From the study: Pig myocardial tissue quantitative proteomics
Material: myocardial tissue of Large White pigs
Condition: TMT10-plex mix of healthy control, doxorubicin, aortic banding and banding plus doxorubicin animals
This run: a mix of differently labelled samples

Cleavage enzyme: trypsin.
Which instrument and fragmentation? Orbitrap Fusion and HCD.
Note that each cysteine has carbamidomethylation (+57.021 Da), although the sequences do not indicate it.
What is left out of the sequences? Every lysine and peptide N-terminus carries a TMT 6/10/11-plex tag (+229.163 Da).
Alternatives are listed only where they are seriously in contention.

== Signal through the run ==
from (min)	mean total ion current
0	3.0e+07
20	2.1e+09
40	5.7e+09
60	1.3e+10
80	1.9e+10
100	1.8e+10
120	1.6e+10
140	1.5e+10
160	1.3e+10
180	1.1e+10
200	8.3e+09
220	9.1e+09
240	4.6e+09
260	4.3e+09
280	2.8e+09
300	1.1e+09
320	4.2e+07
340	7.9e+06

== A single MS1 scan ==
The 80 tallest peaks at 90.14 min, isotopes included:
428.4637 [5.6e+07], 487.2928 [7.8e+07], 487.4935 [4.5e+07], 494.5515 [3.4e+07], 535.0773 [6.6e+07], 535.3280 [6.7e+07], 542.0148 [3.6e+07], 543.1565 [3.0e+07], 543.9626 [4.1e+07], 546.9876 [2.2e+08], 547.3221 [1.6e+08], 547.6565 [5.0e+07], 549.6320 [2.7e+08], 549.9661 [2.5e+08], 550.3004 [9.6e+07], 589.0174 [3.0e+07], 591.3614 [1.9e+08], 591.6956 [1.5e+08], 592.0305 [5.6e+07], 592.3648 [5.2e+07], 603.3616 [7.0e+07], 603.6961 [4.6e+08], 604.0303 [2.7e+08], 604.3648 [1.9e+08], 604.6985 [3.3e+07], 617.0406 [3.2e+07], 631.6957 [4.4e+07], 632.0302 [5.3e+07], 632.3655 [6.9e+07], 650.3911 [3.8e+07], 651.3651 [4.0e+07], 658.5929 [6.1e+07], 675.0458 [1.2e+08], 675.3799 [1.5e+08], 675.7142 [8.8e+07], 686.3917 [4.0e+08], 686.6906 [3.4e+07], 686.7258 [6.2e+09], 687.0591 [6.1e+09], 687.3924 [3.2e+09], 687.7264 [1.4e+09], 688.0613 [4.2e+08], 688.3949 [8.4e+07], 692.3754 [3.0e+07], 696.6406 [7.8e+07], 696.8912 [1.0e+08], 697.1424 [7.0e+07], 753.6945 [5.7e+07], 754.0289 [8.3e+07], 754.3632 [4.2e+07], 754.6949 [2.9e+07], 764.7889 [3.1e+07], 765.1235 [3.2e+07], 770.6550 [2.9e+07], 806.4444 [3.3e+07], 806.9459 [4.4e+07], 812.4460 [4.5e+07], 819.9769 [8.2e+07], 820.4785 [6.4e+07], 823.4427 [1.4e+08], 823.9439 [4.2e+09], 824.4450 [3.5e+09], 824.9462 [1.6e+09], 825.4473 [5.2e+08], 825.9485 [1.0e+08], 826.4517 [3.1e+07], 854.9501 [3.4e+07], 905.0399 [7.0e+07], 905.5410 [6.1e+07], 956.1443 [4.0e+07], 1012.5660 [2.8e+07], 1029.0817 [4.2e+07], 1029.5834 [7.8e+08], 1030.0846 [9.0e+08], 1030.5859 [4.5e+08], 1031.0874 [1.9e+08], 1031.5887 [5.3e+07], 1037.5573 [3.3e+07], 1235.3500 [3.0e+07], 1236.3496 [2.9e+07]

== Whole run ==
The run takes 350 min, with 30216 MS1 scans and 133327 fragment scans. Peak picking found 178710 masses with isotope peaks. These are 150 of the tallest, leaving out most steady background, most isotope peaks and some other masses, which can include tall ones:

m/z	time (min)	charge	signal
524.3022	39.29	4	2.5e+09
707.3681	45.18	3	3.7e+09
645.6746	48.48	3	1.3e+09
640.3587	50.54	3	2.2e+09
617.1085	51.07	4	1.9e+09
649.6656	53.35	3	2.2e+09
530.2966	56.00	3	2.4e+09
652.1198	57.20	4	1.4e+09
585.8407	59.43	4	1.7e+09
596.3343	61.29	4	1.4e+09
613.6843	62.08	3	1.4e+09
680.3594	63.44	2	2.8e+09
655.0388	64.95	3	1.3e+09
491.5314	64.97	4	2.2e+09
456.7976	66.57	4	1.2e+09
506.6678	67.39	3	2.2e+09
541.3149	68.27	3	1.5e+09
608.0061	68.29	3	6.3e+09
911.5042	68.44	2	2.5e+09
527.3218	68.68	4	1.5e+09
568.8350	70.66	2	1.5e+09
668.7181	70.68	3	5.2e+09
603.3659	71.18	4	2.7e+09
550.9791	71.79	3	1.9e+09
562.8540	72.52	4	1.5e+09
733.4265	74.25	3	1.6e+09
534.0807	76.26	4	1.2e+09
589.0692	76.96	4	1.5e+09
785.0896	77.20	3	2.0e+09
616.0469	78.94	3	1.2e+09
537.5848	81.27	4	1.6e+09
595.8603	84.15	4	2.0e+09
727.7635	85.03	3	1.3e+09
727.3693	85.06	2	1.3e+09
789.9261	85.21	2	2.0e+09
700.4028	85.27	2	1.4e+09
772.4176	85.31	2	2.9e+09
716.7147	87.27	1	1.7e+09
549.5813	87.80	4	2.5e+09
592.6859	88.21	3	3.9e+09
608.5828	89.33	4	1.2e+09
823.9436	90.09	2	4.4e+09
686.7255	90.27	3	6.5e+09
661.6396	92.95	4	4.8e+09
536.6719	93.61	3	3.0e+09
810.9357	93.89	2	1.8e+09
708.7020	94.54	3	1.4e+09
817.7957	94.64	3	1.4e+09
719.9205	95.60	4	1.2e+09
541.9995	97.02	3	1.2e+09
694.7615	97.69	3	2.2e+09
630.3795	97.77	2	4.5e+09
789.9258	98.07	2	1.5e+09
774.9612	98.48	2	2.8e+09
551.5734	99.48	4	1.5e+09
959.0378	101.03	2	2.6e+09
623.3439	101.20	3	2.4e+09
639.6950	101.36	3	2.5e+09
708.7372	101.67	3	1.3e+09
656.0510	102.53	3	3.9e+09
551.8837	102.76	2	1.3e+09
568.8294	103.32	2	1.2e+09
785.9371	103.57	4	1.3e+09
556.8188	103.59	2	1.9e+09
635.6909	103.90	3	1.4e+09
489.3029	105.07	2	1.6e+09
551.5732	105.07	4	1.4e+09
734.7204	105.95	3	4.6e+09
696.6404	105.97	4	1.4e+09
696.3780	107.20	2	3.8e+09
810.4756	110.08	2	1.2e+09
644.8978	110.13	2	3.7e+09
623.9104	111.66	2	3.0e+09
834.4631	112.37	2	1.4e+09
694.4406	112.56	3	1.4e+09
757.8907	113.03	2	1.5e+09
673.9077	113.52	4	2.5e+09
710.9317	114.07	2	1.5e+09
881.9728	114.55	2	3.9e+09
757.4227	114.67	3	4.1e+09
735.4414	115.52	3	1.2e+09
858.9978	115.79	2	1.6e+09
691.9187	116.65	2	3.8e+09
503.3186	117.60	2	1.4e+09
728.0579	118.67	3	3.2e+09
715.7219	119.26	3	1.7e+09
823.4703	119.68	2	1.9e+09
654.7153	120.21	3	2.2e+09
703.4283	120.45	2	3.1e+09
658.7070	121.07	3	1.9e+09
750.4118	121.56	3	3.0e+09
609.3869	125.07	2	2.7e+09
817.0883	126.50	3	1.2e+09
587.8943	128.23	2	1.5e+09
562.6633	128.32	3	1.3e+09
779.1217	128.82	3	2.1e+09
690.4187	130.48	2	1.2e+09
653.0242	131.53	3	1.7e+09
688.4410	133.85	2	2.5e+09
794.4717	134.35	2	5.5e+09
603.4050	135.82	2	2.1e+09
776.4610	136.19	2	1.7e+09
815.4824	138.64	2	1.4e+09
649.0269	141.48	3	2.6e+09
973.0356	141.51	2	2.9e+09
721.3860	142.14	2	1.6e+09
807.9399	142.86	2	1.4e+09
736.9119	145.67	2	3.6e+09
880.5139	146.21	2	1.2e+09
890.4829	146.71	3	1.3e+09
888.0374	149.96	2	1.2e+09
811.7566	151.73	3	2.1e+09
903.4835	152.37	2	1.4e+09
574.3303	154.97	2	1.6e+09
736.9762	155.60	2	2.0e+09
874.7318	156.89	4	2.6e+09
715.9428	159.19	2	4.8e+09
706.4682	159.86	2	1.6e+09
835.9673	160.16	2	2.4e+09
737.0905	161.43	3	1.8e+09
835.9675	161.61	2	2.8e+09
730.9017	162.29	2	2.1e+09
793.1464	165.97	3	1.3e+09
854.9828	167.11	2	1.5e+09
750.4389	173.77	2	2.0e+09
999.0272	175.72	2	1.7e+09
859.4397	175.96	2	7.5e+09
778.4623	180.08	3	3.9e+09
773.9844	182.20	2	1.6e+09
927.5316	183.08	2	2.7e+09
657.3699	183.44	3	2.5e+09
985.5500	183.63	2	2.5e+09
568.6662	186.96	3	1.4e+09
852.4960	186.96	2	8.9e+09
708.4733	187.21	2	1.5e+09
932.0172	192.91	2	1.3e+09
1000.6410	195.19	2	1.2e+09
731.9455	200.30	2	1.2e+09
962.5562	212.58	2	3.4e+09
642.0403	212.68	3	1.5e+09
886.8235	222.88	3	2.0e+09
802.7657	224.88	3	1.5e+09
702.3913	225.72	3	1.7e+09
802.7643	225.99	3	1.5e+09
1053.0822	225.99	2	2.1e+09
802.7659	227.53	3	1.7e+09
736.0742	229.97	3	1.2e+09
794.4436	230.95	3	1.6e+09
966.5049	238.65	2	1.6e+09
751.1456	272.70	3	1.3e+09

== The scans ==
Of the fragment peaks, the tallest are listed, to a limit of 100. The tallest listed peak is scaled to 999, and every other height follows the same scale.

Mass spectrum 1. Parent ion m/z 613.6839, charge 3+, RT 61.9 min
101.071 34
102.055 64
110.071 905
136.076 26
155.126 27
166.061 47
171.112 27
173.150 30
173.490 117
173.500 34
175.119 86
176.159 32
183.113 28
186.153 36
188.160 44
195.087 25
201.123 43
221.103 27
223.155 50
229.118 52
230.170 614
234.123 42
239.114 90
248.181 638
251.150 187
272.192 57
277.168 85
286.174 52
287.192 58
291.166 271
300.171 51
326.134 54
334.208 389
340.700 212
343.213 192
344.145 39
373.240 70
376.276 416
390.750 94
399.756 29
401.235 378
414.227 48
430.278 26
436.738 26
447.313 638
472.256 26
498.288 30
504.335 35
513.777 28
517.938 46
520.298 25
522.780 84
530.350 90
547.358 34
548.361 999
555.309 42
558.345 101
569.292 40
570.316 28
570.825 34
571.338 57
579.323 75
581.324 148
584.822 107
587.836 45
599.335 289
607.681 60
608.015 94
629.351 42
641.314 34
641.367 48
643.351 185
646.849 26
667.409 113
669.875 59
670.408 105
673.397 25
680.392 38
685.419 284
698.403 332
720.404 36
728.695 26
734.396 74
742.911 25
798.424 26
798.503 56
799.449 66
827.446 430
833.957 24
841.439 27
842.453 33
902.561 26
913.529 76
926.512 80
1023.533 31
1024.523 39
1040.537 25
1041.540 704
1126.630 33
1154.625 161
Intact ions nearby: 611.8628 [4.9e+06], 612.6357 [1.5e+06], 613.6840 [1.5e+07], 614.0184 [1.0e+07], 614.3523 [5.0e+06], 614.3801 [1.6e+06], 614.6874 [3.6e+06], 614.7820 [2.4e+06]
ID: GNPTVEVDLHTAK
Match confidence: confident, 99%
Source protein: Beta-enolase (ENO3, Q1KYT0)
Ion assignments: 102.055 E immonium, 110.071 H immonium, 183.113 int. TV-H2O, 201.123 int. TV, 221.103 int. HT-H2O, 223.155 int. LH-CO, 229.118 int. VE, 230.170 cleaved tag, 239.114 int. HT, 251.150 int. LH, 287.192 b1, 326.134 int. EVD-H2O, 334.208 y4-H2O²⁺, 343.213 y4²⁺, 344.145 int. EVD, 373.240 a2, 376.276 y1, 390.750 y5-H2O²⁺, 399.756 y5²⁺, 401.235 b2, 447.313 y2, 498.288 b3, 530.350 y3-H2O, 548.361 y3, 571.338 a4, 581.324 b4-H2O, 599.335 b4, 607.681 prec-H2O³⁺, 608.015 prec-H2O³⁺+i, 641.314 int. PTVEVD, 667.409 y4-H2O, 670.408 a5, 680.392 b5-H2O, 685.419 y4, 698.403 b5, 798.503 y5, 799.449 a6, 827.446 b6, 913.529 y6, 926.512 b7, 1023.533 b8-H2O, 1024.523 b8-NH3, 1041.540 b8, 1126.630 a9, 1154.625 b9

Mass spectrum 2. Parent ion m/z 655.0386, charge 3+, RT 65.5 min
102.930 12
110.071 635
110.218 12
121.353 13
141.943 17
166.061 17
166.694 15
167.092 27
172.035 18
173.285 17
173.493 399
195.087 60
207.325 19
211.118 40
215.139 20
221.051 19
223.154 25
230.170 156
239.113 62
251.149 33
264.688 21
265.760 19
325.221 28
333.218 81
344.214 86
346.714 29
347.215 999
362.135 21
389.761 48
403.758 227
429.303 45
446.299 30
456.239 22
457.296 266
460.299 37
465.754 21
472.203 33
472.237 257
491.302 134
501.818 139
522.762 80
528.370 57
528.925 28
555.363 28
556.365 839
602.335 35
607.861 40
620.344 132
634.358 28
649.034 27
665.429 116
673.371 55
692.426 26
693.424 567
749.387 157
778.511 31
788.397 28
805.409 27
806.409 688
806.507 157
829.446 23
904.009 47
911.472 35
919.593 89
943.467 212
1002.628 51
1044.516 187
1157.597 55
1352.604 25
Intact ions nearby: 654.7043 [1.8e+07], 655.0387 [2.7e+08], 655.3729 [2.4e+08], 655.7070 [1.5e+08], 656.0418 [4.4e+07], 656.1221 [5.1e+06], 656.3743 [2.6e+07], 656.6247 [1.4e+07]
ID: NLVHIITHGEEKD
Match confidence: confident, 99%
Source protein: MYL2 (MYL2, Q8MHY0)
Ion assignments: 110.071 H immonium, 167.092 int. HG-CO, 195.087 int. HG, 211.118 int. TH-CO, 215.139 int. IT, 223.154 int. HI-CO, 230.170 cleaved tag, 239.113 int. TH, 251.149 int. HI, 344.214 b1, 347.215 b4²⁺, 403.758 b5²⁺, 429.303 a2, 457.296 b2, 460.299 b6²⁺, 472.237 y6²⁺, 491.302 y2, 501.818 b7-H2O²⁺, 522.762 y7²⁺, 528.370 a3, 556.365 b3, 602.335 y3-H2O, 607.861 b9²⁺, 620.344 y3, 649.034 prec-H2O³⁺, 665.429 a4, 673.371 int. GEEK, 693.424 b4, 749.387 y4, 778.511 a5, 788.397 y5-H2O, 806.409 y5, 806.507 b5, 919.593 b6, 943.467 y6, 1002.628 b7-H2O, 1044.516 y7, 1157.597 y8

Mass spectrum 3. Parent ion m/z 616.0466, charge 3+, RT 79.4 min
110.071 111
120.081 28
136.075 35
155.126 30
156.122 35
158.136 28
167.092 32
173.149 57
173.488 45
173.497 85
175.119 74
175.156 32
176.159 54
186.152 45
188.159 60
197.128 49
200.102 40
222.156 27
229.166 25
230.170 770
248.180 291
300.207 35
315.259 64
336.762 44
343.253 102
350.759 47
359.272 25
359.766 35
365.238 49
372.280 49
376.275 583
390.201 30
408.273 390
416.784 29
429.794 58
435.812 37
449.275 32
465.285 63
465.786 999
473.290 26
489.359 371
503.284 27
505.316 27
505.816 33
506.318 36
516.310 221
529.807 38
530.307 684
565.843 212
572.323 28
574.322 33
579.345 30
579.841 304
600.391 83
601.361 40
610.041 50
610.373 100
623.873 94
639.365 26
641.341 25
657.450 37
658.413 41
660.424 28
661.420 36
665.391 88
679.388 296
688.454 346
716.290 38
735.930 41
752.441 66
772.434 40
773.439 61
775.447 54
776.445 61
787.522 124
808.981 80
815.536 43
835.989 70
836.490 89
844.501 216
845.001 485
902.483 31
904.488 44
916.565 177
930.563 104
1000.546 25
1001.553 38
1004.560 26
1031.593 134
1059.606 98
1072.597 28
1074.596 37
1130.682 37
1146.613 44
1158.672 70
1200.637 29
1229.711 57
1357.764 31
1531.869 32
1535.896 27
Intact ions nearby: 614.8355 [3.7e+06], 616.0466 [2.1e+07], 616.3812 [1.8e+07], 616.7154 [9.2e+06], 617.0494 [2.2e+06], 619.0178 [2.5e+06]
ID: LKDDEVAQLK
Match confidence: confident, 99%
Source protein: Ceruloplasmin (I3VKE6)
Ion assignments: 200.102 int. AQ, 230.170 cleaved tag, 315.259 a1, 343.253 b1, 350.759 b2²⁺, 376.275 y1, 408.273 b3²⁺, 465.786 b4²⁺, 473.290 int. KD, 489.359 y2, 530.307 b5²⁺, 579.841 b6²⁺, 600.391 y3-NH3, 610.041 prec-H2O³⁺, 610.373 prec-NH3³⁺, 679.388 b8²⁺, 688.454 y4, 735.930 b9²⁺, 752.441 y9²⁺, 787.522 y5, 815.536 b3, 916.565 y6, 930.563 b4, 1031.593 y7, 1059.606 b5, 1130.682 a6, 1146.613 y8, 1158.672 b6, 1229.711 b7, 1357.764 b8

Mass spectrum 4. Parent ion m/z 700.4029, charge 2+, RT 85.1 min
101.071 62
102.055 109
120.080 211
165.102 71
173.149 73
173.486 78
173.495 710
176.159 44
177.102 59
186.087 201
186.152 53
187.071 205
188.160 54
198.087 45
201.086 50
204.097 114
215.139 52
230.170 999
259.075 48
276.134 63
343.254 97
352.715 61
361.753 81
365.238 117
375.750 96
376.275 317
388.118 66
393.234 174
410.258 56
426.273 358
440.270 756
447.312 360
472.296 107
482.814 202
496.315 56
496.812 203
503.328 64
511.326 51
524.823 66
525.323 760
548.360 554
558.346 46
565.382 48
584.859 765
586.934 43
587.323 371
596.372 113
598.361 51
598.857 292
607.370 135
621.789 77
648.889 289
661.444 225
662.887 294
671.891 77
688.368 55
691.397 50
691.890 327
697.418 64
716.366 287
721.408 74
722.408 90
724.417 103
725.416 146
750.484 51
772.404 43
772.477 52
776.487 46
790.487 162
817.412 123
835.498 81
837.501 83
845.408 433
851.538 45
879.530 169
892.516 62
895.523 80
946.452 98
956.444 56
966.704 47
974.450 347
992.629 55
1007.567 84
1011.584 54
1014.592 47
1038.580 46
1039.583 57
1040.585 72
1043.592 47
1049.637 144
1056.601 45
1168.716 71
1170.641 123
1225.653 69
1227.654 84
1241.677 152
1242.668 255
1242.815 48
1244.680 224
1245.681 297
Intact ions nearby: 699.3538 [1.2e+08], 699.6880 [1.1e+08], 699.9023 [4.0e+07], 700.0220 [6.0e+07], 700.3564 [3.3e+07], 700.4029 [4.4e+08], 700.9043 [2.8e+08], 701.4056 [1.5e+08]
ID: YKELGFQG
Match confidence: fairly confident, 95%
Source protein: Myoglobin (MB, P02189)
Ion assignments: 101.071 Q immonium, 102.055 E immonium, 120.080 F immonium, 186.087 y2-H2O, 187.071 y2-NH3, 204.097 y2, 230.170 cleaved tag, 365.238 a1, 393.234 b1, 496.812 b4²⁺, 525.323 b5²⁺, 598.857 b6²⁺, 662.887 b7²⁺, 691.397 prec-H2O²⁺, 691.890 prec-NH3²⁺, 750.484 b2, 851.538 a3, 879.530 b3, 1007.567 y7, 1049.637 b5
Likely also present: LEDEEEM(+15.99)NAELTAK [z=3] - 376.275 y1, 447.312 y2, 472.296 b2, 548.360 y3, 587.323 b3, 661.444 y4, 716.366 b4, 790.487 y5, 845.408 b5, 974.450 b6

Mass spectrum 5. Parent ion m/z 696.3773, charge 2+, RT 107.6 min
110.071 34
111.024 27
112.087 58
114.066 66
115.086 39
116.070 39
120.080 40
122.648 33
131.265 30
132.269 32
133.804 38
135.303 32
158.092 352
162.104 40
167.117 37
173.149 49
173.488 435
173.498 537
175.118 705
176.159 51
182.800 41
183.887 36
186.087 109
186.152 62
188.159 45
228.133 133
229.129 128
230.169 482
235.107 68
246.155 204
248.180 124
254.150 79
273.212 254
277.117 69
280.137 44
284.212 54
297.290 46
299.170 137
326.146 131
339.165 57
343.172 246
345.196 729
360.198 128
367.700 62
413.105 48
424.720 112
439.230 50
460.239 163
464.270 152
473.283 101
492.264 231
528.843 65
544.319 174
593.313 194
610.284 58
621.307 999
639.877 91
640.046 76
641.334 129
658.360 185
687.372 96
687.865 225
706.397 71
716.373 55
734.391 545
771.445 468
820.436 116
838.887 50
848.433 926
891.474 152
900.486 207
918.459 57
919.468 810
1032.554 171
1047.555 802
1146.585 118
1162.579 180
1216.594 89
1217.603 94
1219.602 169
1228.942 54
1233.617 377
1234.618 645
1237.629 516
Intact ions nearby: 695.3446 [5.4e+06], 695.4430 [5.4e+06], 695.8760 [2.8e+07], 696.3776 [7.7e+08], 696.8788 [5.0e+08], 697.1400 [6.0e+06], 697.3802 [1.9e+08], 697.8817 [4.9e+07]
ID: DFELNALNAR
Match confidence: confident, 99%
Source protein: Myosin-7 (MYH7, P79293)
Ion assignments: 112.087 R-NH3 immonium, 120.080 F immonium, 158.092 y1-NH3, 175.118 y1, 186.087 int. NA, 228.133 int. LN, 229.129 y2-NH3, 230.169 cleaved tag, 246.155 y2, 277.117 int. FE, 299.170 int. LNA, 343.172 y3-NH3, 345.196 b1, 360.198 y3, 464.270 a2, 473.283 y4, 492.264 b2, 544.319 y5, 593.313 a3, 621.307 b3, 641.334 y6-NH3, 658.360 y6, 687.372 prec-H2O²⁺, 687.865 prec-NH3²⁺, 706.397 a4, 716.373 b4-H2O, 734.391 b4, 771.445 y7, 820.436 a5, 848.433 b5, 891.474 a6, 900.486 y8, 919.468 b6, 1032.554 b7, 1047.555 y9

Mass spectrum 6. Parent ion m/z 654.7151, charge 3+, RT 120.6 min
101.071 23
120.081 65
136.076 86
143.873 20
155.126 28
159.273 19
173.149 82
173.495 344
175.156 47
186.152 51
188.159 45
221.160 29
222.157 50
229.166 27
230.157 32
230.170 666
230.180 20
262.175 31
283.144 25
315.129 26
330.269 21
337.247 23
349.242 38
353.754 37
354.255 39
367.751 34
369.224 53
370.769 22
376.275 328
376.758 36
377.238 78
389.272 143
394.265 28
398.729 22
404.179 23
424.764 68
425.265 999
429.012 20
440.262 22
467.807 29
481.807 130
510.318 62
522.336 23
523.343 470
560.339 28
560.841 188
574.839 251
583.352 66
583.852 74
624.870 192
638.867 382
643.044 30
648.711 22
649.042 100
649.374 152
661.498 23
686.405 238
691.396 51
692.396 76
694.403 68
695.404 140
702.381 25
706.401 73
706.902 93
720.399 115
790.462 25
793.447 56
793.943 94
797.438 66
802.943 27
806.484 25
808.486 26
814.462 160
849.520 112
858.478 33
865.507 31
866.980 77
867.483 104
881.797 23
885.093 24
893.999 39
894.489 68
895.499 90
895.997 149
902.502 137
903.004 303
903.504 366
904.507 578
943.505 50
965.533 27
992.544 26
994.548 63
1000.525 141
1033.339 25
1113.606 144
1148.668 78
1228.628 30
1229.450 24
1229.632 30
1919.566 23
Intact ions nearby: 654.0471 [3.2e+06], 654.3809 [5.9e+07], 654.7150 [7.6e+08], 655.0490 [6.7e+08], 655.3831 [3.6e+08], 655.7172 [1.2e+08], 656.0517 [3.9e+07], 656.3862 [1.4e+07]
ID: FKDLGEQYFK
Match confidence: confident, 99%
Source protein: Albumin (ALB, P08835)
Ion assignments: 101.071 Q immonium, 120.081 F immonium, 136.076 Y immonium, 230.170 cleaved tag, 262.175 y2²⁺, 315.129 int. GEQ, 349.242 a1, 367.751 b2²⁺, 376.275 y1, 377.238 b1, 425.265 b3²⁺, 481.807 b4²⁺, 510.318 b5²⁺, 523.343 y2, 574.839 b6²⁺, 638.867 b7²⁺, 648.711 prec-H2O³⁺, 649.042 prec-NH3³⁺, 649.374 prec-NH3³⁺+i, 686.405 y3, 720.399 b8²⁺, 793.447 y9²⁺, 793.943 y9²⁺+i, 797.438 y4-NH3, 814.462 y4, 849.520 b3, 943.505 y5, 1000.525 y6, 1113.606 y7, 1148.668 b6, 1228.628 y8, 1229.632 y8+i

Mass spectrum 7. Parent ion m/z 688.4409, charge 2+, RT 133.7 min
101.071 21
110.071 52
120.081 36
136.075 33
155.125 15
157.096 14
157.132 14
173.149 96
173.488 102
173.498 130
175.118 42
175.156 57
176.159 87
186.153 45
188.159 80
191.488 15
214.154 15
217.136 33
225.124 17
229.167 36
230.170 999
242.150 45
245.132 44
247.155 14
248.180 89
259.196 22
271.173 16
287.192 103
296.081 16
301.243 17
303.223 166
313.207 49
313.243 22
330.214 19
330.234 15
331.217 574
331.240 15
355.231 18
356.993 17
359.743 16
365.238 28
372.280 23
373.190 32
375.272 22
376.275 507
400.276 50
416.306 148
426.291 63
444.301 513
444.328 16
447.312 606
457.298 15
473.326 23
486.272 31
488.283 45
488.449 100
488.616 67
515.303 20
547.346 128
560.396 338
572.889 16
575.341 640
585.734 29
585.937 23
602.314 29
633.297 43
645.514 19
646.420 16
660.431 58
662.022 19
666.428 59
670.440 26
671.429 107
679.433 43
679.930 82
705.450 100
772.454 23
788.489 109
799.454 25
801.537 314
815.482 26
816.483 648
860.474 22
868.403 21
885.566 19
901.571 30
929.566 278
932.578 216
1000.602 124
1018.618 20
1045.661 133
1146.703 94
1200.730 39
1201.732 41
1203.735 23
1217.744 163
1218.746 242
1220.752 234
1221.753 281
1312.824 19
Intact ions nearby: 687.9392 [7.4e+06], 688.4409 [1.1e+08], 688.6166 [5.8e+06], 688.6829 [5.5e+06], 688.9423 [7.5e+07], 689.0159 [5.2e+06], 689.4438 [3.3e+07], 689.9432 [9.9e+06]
ID: TLMLQIAK
Match confidence: confident, 98%
Source protein: Troponin I, cardiac muscle (TNNI3, A0A8D1N9E9)
Ion assignments: 101.071 Q immonium, 214.154 int. LQ-CO, 217.136 int. LM-CO, 230.170 cleaved tag, 242.150 int. LQ, 245.132 int. LM, 303.223 a1, 331.217 b1, 355.231 int. LQI, 373.190 int. MLQ, 376.275 y1, 416.306 a2, 426.291 b2-H2O, 444.301 b2, 447.312 y2, 486.272 int. LMLQ, 547.346 a3, 560.396 y3, 575.341 b3, 670.440 y4-H2O, 671.429 y4-NH3, 679.433 prec-H2O²⁺, 679.930 prec-NH3²⁺, 788.489 a5, 799.454 b5-NH3, 801.537 y5, 816.483 b5, 901.571 a6, 929.566 b6, 932.578 y6, 1000.602 b7, 1045.661 y7

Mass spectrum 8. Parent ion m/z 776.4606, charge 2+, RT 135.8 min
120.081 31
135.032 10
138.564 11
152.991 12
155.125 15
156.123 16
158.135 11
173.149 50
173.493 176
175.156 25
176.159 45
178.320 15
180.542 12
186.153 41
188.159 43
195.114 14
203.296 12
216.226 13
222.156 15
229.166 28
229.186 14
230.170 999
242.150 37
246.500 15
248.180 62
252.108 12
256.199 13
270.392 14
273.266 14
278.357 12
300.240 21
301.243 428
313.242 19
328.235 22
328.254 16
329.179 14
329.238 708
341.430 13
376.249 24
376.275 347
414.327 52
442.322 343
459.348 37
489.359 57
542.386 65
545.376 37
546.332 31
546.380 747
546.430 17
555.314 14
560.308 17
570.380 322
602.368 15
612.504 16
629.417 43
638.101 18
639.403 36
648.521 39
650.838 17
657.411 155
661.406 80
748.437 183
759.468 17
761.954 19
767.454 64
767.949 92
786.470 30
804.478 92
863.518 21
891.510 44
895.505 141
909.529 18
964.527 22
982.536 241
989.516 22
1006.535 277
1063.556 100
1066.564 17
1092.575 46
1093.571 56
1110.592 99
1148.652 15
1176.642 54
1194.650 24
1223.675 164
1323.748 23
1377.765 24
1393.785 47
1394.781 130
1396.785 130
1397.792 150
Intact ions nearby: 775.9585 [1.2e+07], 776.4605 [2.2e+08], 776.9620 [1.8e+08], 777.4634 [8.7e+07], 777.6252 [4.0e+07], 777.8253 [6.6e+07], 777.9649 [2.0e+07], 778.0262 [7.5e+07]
ID: VLQSFSDGLK
Match confidence: confident, 99%
Source protein: Hemoglobin subunit beta (HBB, P02067) (or a close relative)
Ion assignments: 120.081 F immonium, 230.170 cleaved tag, 242.150 int. LQ, 301.243 a1, 329.179 int. LQS, 329.238 b1, 376.275 y1, 414.327 a2, 442.322 b2, 489.359 y2, 542.386 a3, 546.380 y3, 570.380 b3, 629.417 a4, 639.403 b4-H2O, 657.411 b4, 661.406 y4, 748.437 y5, 767.454 prec-H2O²⁺, 767.949 prec-NH3²⁺, 786.470 b5-H2O, 804.478 b5, 863.518 a6, 891.510 b6, 895.505 y6, 964.527 y7-H2O, 982.536 y7, 989.516 b7-NH3, 1006.535 b7, 1063.556 b8, 1092.575 y8-H2O, 1093.571 y8-NH3, 1110.592 y8, 1148.652 a9, 1176.642 b9, 1223.675 y9

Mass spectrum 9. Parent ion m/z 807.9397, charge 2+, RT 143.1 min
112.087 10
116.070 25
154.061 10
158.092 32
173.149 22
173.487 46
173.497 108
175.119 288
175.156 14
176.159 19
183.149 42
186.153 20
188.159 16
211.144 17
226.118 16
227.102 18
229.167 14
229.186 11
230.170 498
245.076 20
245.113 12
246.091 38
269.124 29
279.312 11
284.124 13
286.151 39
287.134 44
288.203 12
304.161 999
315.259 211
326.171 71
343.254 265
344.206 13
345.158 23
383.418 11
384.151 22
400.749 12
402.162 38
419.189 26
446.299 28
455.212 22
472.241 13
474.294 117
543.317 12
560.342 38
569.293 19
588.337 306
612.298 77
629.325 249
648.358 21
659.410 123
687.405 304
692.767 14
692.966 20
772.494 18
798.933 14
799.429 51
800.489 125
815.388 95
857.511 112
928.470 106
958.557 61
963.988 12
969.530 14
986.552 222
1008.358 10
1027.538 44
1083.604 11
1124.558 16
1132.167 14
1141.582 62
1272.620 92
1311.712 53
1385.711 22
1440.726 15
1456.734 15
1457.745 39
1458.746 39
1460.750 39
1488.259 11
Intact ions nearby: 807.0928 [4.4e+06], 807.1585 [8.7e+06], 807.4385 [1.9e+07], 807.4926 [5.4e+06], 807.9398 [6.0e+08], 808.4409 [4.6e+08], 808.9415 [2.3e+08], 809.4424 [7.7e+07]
ID: IMNVIGEPIDER
Match confidence: confident, 99%
Source protein: ATP synthase subunit beta (ATP5F1B, K7GLT8)
Ion assignments: 112.087 R-NH3 immonium, 158.092 y1-NH3, 175.119 y1, 183.149 int. PI-CO, 211.144 int. PI, 227.102 int. EP, 230.170 cleaved tag, 245.076 int. DE, 246.091 int. MN, 284.124 int. GEP, 286.151 y2-H2O, 287.134 y2-NH3, 304.161 y2, 315.259 a1, 326.171 int. PID, 343.254 b1, 345.158 int. MNV, 402.162 y3-NH3, 419.189 y3, 446.299 a2, 455.212 int. EPID, 474.294 b2, 560.342 a3, 588.337 b3, 612.298 y5-NH3, 629.325 y5, 659.410 a4, 687.405 b4, 772.494 a5, 798.933 prec-H2O²⁺, 799.429 prec-NH3²⁺, 800.489 b5, 815.388 y7, 857.511 b6, 928.470 y8, 958.557 a7, 969.530 b7-NH3, 986.552 b7, 1027.538 y9, 1083.604 b8, 1124.558 y10-NH3, 1141.582 y10, 1272.620 y11, 1311.712 b10

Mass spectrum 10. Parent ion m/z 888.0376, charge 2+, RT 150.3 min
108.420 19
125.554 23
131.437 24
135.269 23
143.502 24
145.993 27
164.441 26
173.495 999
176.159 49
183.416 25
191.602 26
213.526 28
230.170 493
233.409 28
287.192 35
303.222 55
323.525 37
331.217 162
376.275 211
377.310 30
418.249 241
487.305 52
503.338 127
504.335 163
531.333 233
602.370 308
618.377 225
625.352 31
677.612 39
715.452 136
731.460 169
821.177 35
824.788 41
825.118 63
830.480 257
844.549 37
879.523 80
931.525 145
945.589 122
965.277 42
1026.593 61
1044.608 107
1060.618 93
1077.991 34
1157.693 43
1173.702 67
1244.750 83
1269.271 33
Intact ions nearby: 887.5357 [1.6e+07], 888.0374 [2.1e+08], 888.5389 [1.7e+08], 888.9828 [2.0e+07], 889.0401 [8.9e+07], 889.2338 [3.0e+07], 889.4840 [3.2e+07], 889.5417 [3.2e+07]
ID: TSIAIDTIINQK
Match confidence: confident, 99%
Source protein: ATP synthase F(1) complex subunit alpha, mitochondrial (ATP5F1A, P80021)
Ion assignments: 230.170 cleaved tag, 303.222 a1, 331.217 b1, 376.275 y1, 418.249 b2, 487.305 y2-NH3, 503.338 a3, 504.335 y2, 531.333 b3, 602.370 b4, 618.377 y3, 715.452 b5, 731.460 y4, 830.480 b6, 844.549 y5, 879.523 prec-NH3²⁺, 931.525 b7, 945.589 y6, 1026.593 b8-H2O, 1044.608 b8, 1060.618 y7, 1157.693 b9, 1173.702 y8, 1244.750 y9

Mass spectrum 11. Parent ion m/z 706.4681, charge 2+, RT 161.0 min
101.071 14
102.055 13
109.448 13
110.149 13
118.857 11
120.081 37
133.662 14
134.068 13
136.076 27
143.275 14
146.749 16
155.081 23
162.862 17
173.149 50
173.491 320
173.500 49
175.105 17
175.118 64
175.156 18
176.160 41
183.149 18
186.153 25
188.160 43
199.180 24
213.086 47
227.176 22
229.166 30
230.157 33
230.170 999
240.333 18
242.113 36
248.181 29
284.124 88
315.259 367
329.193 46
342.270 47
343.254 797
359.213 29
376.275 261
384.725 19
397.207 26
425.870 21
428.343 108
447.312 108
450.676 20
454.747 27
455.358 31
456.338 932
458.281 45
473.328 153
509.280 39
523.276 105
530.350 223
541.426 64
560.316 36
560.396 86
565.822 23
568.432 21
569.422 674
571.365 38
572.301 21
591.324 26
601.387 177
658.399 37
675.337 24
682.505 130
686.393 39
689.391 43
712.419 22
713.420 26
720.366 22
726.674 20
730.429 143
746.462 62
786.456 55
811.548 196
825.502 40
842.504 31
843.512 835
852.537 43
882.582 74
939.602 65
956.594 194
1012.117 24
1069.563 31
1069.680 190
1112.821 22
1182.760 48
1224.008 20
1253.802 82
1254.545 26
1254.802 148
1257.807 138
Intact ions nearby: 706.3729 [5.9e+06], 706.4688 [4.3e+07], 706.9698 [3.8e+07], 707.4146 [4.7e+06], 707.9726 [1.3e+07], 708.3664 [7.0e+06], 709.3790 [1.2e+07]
ID: ILLLEAGPK
Match confidence: confident, 99%
Source protein: Ubiquinone biosynthesis monooxygenase COQ6, mitochondrial (COQ6, A0A4X1TJ42)
Ion assignments: 102.055 E immonium, 155.081 int. GP, 199.180 int. LL-CO, 227.176 int. LL, 230.170 cleaved tag, 315.259 a1, 343.254 b1, 376.275 y1, 428.343 a2, 456.338 b2, 473.328 y2, 530.350 y3, 541.426 a3, 569.422 b3, 601.387 y4, 682.505 b4, 712.419 y5-H2O, 730.429 y5, 811.548 b5, 825.502 y6-H2O, 843.512 y6, 882.582 b6, 939.602 b7, 956.594 y7, 1069.680 y8

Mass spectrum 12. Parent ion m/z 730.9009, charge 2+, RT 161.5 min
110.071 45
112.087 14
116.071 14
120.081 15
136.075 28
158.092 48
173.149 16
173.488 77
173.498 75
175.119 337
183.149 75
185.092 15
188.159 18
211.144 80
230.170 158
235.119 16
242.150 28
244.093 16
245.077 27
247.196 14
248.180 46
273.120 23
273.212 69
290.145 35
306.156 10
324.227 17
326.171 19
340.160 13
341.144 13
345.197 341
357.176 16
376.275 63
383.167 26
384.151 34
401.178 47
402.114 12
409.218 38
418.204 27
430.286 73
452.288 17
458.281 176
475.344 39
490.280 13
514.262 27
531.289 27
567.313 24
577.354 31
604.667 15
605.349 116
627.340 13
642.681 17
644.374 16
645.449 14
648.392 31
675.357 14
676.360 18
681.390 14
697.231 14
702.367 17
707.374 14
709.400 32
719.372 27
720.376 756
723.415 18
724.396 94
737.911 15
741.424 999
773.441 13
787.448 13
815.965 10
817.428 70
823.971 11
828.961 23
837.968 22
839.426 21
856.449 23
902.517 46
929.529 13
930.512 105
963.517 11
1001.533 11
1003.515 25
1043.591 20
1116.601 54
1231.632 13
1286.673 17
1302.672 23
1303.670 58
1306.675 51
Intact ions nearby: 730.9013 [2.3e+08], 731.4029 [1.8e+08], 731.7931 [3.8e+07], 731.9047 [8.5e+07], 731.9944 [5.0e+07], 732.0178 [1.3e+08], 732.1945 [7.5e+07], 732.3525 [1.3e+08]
ID: DLFDPIIQDR
Match confidence: confident, 99%
Source protein: Creatine kinase M-type (CKM, Q5XLD3)
Ion assignments: 112.087 R-NH3 immonium, 120.081 F immonium, 158.092 y1-NH3, 175.119 y1, 183.149 int. PI-CO, 211.144 int. PI, 230.170 cleaved tag, 242.150 int. IQ, 244.093 int. QD, 273.120 y2-NH3, 290.145 y2, 324.227 int. PII, 326.171 int. DPI, 345.197 b1, 357.176 int. IQD, 401.178 y3-NH3, 418.204 y3, 430.286 a2, 452.288 int. PIIQ, 458.281 b2, 514.262 y4-NH3, 531.289 y4, 567.313 int. PIIQD, 577.354 a3, 605.349 b3, 627.340 y5-NH3, 644.374 y5, 702.367 b4-H2O, 720.376 b4, 723.415 y6-H2O, 724.396 y6-NH3, 741.424 y6, 817.428 b5, 839.426 y7-NH3, 856.449 y7, 902.517 a6, 930.512 b6, 1003.515 y8, 1043.591 b7, 1116.601 y9, 1286.673 b9

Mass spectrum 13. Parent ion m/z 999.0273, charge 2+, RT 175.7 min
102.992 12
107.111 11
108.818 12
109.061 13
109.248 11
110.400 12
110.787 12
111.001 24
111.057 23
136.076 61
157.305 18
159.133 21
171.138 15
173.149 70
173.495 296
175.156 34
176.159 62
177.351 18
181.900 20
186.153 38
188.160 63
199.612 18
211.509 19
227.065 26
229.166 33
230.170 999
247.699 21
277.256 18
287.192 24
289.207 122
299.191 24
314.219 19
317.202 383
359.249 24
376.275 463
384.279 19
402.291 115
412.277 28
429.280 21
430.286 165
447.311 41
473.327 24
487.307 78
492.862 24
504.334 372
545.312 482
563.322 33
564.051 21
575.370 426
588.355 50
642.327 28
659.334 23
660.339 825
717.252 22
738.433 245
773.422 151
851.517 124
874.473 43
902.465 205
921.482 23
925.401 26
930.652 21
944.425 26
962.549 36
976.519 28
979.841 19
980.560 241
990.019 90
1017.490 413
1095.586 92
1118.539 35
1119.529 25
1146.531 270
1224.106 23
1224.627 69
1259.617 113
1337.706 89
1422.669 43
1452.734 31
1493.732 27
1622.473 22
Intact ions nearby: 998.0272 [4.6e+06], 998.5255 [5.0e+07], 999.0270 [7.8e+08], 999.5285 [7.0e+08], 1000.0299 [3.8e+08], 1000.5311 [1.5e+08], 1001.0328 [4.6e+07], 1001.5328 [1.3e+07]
ID: SIDDLEDELYAQK
Match confidence: confident, 99%
Source protein: Tropomyosin alpha-1 chain (TPM1, P42639)
Ion assignments: 136.076 Y immonium, 230.170 cleaved tag, 289.207 a1, 317.202 b1, 359.249 y1-NH3, 376.275 y1, 402.291 a2, 412.277 b2-H2O, 430.286 b2, 487.307 y2-NH3, 504.334 y2, 545.312 b3, 575.370 y3, 642.327 b4-H2O, 660.339 b4, 738.433 y4, 773.422 b5, 851.517 y5, 874.473 a6, 902.465 b6, 962.549 y6-H2O, 980.560 y6, 990.019 prec-H2O²⁺, 1017.490 b7, 1095.586 y7, 1118.539 a8, 1146.531 b8, 1224.627 y8, 1259.617 b9, 1337.706 y9, 1422.669 b10, 1452.734 y10

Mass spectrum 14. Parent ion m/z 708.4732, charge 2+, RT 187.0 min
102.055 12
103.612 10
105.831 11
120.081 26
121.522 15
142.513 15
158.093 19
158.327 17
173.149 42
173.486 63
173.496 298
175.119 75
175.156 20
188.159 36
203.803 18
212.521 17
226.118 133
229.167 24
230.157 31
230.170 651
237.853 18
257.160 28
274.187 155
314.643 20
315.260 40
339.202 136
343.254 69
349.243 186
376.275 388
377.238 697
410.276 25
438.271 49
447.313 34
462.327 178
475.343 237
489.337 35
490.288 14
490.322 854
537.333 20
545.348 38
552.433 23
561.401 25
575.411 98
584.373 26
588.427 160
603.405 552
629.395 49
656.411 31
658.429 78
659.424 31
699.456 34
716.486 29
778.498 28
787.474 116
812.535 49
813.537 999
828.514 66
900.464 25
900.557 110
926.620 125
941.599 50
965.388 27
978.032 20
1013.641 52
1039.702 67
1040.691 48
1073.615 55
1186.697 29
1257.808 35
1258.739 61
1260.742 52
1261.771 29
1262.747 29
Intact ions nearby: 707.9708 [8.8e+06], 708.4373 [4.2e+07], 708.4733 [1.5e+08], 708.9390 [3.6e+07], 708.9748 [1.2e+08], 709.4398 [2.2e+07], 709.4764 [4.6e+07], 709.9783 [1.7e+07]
ID: FIIPQIVK
Match confidence: confident, 99%
Source protein: L-lactate dehydrogenase B chain (LDHB, P00336)
Ion assignments: 120.081 F immonium, 226.118 int. PQ, 230.170 cleaved tag, 339.202 int. IPQ, 349.243 a1, 376.275 y1, 377.238 b1, 438.271 int. PQIV, 462.327 a2, 475.343 y2, 490.322 b2, 575.411 a3, 588.427 y3, 603.405 b3, 716.486 y4, 813.537 y5, 828.514 b5, 926.620 y6, 941.599 b6, 1039.702 y7
Likely also present: LTTLELLEVR [z=2] - 175.119 y1, 274.187 y2, 545.348 b3, 629.395 y5, 658.429 b4, 787.474 b5, 900.557 b6, 1013.641 b7, 1073.615 y9

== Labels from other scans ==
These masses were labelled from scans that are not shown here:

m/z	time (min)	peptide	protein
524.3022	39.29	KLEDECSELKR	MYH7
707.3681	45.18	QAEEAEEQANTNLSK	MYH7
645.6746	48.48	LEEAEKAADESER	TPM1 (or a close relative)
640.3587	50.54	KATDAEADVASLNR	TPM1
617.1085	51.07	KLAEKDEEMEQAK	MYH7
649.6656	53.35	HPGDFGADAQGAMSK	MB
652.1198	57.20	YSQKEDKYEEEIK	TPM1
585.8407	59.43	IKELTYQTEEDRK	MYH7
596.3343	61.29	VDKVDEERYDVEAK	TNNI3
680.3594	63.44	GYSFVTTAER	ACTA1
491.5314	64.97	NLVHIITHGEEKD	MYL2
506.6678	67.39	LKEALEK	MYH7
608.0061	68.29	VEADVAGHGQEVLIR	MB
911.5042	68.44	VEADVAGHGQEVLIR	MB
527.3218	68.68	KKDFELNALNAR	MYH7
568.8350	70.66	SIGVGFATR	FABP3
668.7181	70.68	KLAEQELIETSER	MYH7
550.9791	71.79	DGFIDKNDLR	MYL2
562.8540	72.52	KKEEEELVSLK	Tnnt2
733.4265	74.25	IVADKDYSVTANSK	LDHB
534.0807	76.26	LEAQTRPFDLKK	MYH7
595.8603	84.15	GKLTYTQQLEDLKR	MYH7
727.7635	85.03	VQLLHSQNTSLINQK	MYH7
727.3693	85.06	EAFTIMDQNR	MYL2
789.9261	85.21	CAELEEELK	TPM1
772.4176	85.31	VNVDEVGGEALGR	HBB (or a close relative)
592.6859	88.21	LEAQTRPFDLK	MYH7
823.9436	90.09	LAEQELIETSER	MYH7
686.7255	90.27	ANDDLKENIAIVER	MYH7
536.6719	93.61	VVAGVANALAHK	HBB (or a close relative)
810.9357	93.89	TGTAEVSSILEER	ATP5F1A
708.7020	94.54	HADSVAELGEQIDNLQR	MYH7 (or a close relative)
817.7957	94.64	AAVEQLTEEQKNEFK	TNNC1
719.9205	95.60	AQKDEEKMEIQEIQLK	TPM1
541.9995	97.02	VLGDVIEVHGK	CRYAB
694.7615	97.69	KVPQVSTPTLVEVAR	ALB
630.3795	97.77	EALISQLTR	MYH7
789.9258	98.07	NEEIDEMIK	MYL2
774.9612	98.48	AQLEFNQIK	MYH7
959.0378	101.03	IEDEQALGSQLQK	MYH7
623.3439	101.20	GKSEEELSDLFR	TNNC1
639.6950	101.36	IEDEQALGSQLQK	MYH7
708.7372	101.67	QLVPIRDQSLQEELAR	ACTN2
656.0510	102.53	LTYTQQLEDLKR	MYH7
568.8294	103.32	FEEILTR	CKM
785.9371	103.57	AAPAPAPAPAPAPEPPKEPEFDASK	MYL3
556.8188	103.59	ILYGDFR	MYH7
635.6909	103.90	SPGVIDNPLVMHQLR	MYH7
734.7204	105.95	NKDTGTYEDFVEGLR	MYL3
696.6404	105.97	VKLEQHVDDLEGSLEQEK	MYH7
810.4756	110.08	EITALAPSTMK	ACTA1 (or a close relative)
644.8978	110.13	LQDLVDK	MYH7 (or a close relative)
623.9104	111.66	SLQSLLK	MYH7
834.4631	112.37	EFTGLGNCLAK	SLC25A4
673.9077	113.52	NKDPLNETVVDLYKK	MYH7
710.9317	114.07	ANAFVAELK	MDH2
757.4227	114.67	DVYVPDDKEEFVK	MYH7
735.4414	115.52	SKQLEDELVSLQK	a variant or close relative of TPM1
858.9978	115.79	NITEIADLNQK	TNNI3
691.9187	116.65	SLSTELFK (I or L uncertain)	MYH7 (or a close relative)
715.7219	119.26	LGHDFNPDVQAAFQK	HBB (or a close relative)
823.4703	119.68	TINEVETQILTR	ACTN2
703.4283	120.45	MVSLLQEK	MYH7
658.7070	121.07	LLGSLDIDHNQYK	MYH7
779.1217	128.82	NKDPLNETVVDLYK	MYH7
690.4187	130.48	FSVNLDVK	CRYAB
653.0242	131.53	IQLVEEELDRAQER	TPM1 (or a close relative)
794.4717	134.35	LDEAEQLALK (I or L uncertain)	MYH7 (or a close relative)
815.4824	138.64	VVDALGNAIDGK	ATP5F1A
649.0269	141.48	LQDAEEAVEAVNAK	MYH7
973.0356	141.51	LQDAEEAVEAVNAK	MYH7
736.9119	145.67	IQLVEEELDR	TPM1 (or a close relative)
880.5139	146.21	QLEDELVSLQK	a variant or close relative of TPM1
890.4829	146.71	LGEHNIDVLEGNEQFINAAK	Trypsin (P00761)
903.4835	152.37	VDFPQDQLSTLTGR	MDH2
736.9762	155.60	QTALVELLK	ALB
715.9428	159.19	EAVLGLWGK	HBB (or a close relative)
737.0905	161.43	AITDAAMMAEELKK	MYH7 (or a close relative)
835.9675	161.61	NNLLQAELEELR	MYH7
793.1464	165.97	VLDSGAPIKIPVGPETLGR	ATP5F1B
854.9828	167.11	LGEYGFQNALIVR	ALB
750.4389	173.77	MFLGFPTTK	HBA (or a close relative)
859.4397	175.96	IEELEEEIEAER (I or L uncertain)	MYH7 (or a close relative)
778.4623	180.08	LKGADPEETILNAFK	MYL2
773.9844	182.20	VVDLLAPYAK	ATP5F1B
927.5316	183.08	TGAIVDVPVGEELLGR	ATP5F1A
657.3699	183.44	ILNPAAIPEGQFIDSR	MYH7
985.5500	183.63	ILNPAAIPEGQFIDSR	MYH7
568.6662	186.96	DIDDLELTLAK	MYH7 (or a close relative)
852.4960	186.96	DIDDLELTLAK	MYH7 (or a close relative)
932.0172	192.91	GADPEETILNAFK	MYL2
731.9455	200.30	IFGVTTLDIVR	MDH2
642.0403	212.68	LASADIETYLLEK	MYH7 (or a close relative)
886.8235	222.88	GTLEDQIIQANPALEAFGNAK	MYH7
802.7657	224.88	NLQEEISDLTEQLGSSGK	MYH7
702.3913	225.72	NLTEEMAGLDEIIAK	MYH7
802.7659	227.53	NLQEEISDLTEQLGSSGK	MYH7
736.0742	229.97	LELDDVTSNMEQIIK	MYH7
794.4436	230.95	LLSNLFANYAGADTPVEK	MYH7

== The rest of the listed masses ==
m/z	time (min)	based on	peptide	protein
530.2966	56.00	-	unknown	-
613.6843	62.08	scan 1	GNPTVEVDLHTAK	ENO3
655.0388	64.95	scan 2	NLVHIITHGEEKD	MYL2
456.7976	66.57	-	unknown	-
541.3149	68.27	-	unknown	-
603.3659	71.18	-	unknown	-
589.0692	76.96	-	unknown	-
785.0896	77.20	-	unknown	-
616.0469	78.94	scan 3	LKDDEVAQLK	Ceruloplasmin (I3VKE6)
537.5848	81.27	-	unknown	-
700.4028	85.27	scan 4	YKELGFQG	MB
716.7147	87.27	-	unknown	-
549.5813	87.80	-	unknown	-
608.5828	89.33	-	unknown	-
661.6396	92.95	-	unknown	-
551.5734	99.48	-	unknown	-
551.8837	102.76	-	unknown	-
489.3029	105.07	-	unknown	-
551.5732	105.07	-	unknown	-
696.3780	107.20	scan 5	DFELNALNAR	MYH7
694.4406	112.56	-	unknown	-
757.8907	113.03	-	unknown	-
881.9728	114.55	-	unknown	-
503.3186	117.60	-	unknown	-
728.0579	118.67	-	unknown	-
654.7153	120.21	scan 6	FKDLGEQYFK	ALB
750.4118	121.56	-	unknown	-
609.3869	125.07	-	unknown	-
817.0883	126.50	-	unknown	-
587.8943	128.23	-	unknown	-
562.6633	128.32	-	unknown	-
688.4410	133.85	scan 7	TLMLQIAK	TNNI3
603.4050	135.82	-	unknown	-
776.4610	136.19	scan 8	VLQSFSDGLK	HBB (or a close relative)
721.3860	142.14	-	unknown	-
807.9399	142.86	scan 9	IMNVIGEPIDER	ATP5F1B
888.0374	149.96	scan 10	TSIAIDTIINQK	ATP5F1A
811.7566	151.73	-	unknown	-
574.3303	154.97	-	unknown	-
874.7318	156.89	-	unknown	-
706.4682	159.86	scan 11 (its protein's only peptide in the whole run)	ILLLEAGPK	COQ6 (rests on one peptide)
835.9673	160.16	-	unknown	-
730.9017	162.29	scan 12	DLFDPIIQDR	CKM
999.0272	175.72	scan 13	SIDDLEDELYAQK	TPM1
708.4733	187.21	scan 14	FIIPQIVK	LDHB
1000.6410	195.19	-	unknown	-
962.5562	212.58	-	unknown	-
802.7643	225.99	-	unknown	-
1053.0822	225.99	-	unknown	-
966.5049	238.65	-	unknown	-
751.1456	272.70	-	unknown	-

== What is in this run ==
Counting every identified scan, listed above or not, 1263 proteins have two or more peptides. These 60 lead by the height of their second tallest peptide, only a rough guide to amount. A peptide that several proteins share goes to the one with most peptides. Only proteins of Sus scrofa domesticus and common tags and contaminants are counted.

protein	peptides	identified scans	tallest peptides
Myosin-7 (MYH7, P79293)	339	5110	8.9e+09 7.5e+09 6.5e+09
Actin, alpha skeletal muscle (ACTA1, P68137)	54	1179	6.9e+09 3.7e+09 2.8e+09
Hemoglobin subunit beta (HBB, P02067)	19	248	4.8e+09 3.0e+09 2.9e+09
MYL2 (MYL2, Q8MHY0)	35	787	3.9e+09 2.2e+09 1.9e+09
Tropomyosin alpha-1 chain (TPM1, P42639)	55	373	3.6e+09 2.2e+09 2.0e+09
Myoglobin (MB, P02189)	27	290	6.3e+09 2.2e+09 1.4e+09
Albumin (ALB, P08835)	44	210	2.6e+09 2.2e+09 2.2e+09
ATP synthase F(1) complex subunit alpha, mitochondrial (ATP5F1A, P80021)	49	624	2.7e+09 1.8e+09 1.4e+09
ATP synthase subunit beta (ATP5F1B, K7GLT8)	45	462	1.9e+09 1.6e+09 1.4e+09
Troponin I, cardiac muscle (TNNI3, A0A8D1N9E9)	18	188	2.5e+09 1.6e+09 1.4e+09
Malate dehydrogenase, mitochondrial (MDH2, P00346)	26	174	4.3e+09 1.6e+09 1.5e+09
Troponin T, cardiac muscle (Tnnt2, H8WGD3)	23	186	2.1e+09 1.5e+09 7.3e+08
L-lactate dehydrogenase B chain (LDHB, P00336)	10	130	1.6e+09 1.5e+09 8.7e+08
Troponin C, slow skeletal and cardiac muscles (TNNC1, P63317)	18	509	2.4e+09 1.4e+09 7.0e+08
F-actin cross-linking protein (ACTN2, F1RHL9)	94	651	1.9e+09 1.3e+09 8.6e+08
Myosin light chain 3 (MYL3, A0A8D1E7N7)	23	289	4.6e+09 1.3e+09 9.5e+08
Creatine kinase M-type (CKM, Q5XLD3)	30	421	2.1e+09 1.2e+09 1.1e+09
Alpha-crystallin B chain (CRYAB, Q7M2W6)	11	216	1.2e+09 1.2e+09 4.8e+08
Desmin (DES, P02540)	45	370	1.5e+09 1.1e+09 1.1e+09
ADP/ATP translocase (SLC25A4, A0A4X1VRN7)	25	219	1.4e+09 1.1e+09 1.0e+09
Glyceraldehyde-3-phosphate dehydrogenase (GAPDH, P00355)	24	236	1.5e+09 1.0e+09 9.3e+08
Hemoglobin subunit alpha (HBA, P01965)	14	130	2.0e+09 9.7e+08 8.3e+08
Myosin-binding protein C, cardiac-type (A0A8D0S2S8)	91	392	9.1e+08 8.1e+08 7.7e+08
ATP synthase subunit b (A0A4X1TA12)	12	25	9.1e+08 7.2e+08 2.6e+07
Fatty acid-binding protein, heart (FABP3, O02772)	13	68	1.5e+09 7.0e+08 3.9e+08
Trypsin (P00761)	13	145	1.3e+09 6.9e+08 2.5e+08
Histone H4 (P62802)	9	40	9.9e+08 6.9e+08 6.3e+08
Isocitrate dehydrogenase [NADP], mitochondrial (IDH2, P33198)	28	163	1.1e+09 6.3e+08 4.8e+08
Sarcoplasmic/endoplasmic reticulum calcium ATPase 2 (ATP2A2, P11607)	47	351	6.4e+08 6.2e+08 5.1e+08
Trifunctional enzyme subunit alpha, mitochondrial (HADHA, Q29554)	37	245	6.2e+08 6.2e+08 4.6e+08
Ceruloplasmin (I3VKE6)	25	64	1.2e+09 6.1e+08 4.0e+08
Cytochrome b-c1 complex subunit 1, mitochondrial (UQCRC1, A0A8D1YHY6)	23	136	6.7e+08 5.9e+08 3.3e+08
Citrate synthase, mitochondrial (CS, P00889)	19	53	7.1e+08 5.8e+08 4.1e+08
Titin (A0A8D1CN76)	1264	3567	5.7e+08 5.3e+08 4.1e+08
Non-selective voltage-gated ion channel VDAC2 (VDAC2, Q9MZ15)	23	213	6.9e+08 5.2e+08 4.7e+08
Cytochrome c oxidase subunit 4 (COX4I1, A0A5G2QPD2)	14	41	8.6e+08 5.2e+08 4.3e+08
Beta-enolase (ENO3, Q1KYT0)	40	250	1.4e+09 4.9e+08 3.8e+08
Aspartate aminotransferase, mitochondrial (GOT2, P00506)	33	114	8.1e+08 4.8e+08 4.3e+08
Dihydrolipoyl dehydrogenase, mitochondrial (DLD, P09623)	17	91	5.2e+08 4.8e+08 1.8e+08
Aconitate hydratase, mitochondrial (ACO2, P16276)	50	285	8.2e+08 4.6e+08 4.5e+08
ATP synthase peripheral stalk subunit d, mitochondrial (ATP5PD, A0A8D0MU98)	15	139	4.6e+08 4.6e+08 4.2e+08
ATP synthase peripheral stalk subunit OSCP, mitochondrial (ATP5PO, Q2EN81)	15	89	5.0e+08 4.6e+08 3.3e+08
Multifunctional fusion protein (PKM, A0A8D0Y5R0)	38	221	5.5e+08 4.4e+08 4.2e+08
Malate dehydrogenase, cytoplasmic (MDH1, P11708)	15	96	6.4e+08 4.3e+08 4.2e+08
Cysteine and glycine rich protein 3 (CSRP3, F6Q6A7)	8	23	6.2e+08 4.2e+08 1.3e+07
Heat shock protein beta-1 (HSPB1, Q5S1U1)	13	37	4.5e+08 4.1e+08 2.9e+08
LIM domain binding 3 (A0A4X1VGV3)	30	156	5.2e+08 3.9e+08 3.6e+08
Creatine kinase S-type, mitochondrial (CKMT2, A0A8D0TDG9)	21	166	4.2e+08 3.8e+08 2.7e+08
Non-selective voltage-gated ion channel VDAC1 (VDAC1, Q9MZ16)	18	136	4.2e+08 3.8e+08 3.2e+08
Pyruvate dehydrogenase E1 component subunit beta (PDHB, A0A4X1VHD7)	21	86	5.5e+08 3.8e+08 3.0e+08
Tropomyosin 2 (TPM2, A0A8D0X948)	26	82	4.6e+08 3.8e+08 3.7e+08
Alpha-1,4 glucan phosphorylase (A0A8D0MYY3)	49	150	4.0e+08 3.7e+08 3.0e+08
Pyruvate dehydrogenase E1 component subunit alpha, somatic form, mitochondrial (PDHA1, P29804)	24	69	4.5e+08 3.7e+08 2.6e+08
Myozenin 2 (A0A4X1V397)	18	70	6.8e+08 3.6e+08 1.8e+08
Sarcalumenin (SRL, F1RK48)	27	141	5.2e+08 3.5e+08 1.8e+08
Trifunctional enzyme subunit beta, mitochondrial (HADHB, A0A8D1Q0S6)	33	99	5.1e+08 3.5e+08 2.0e+08
Four and a half LIM domains 2 (A0A8D0RCU1)	20	65	5.2e+08 3.5e+08 2.1e+08
Thioredoxin-dependent peroxide reductase, mitochondrial (PRDX3, A0A8D1EPU4)	12	44	6.6e+08 3.4e+08 1.4e+08
ATP synthase subunit gamma (ATP5C1, A0A0B8RW24)	14	141	6.6e+08 3.3e+08 1.5e+08
Hydroxyacyl-coenzyme A dehydrogenase, mitochondrial (HADH, P00348)	19	74	5.7e+08 3.3e+08 1.2e+08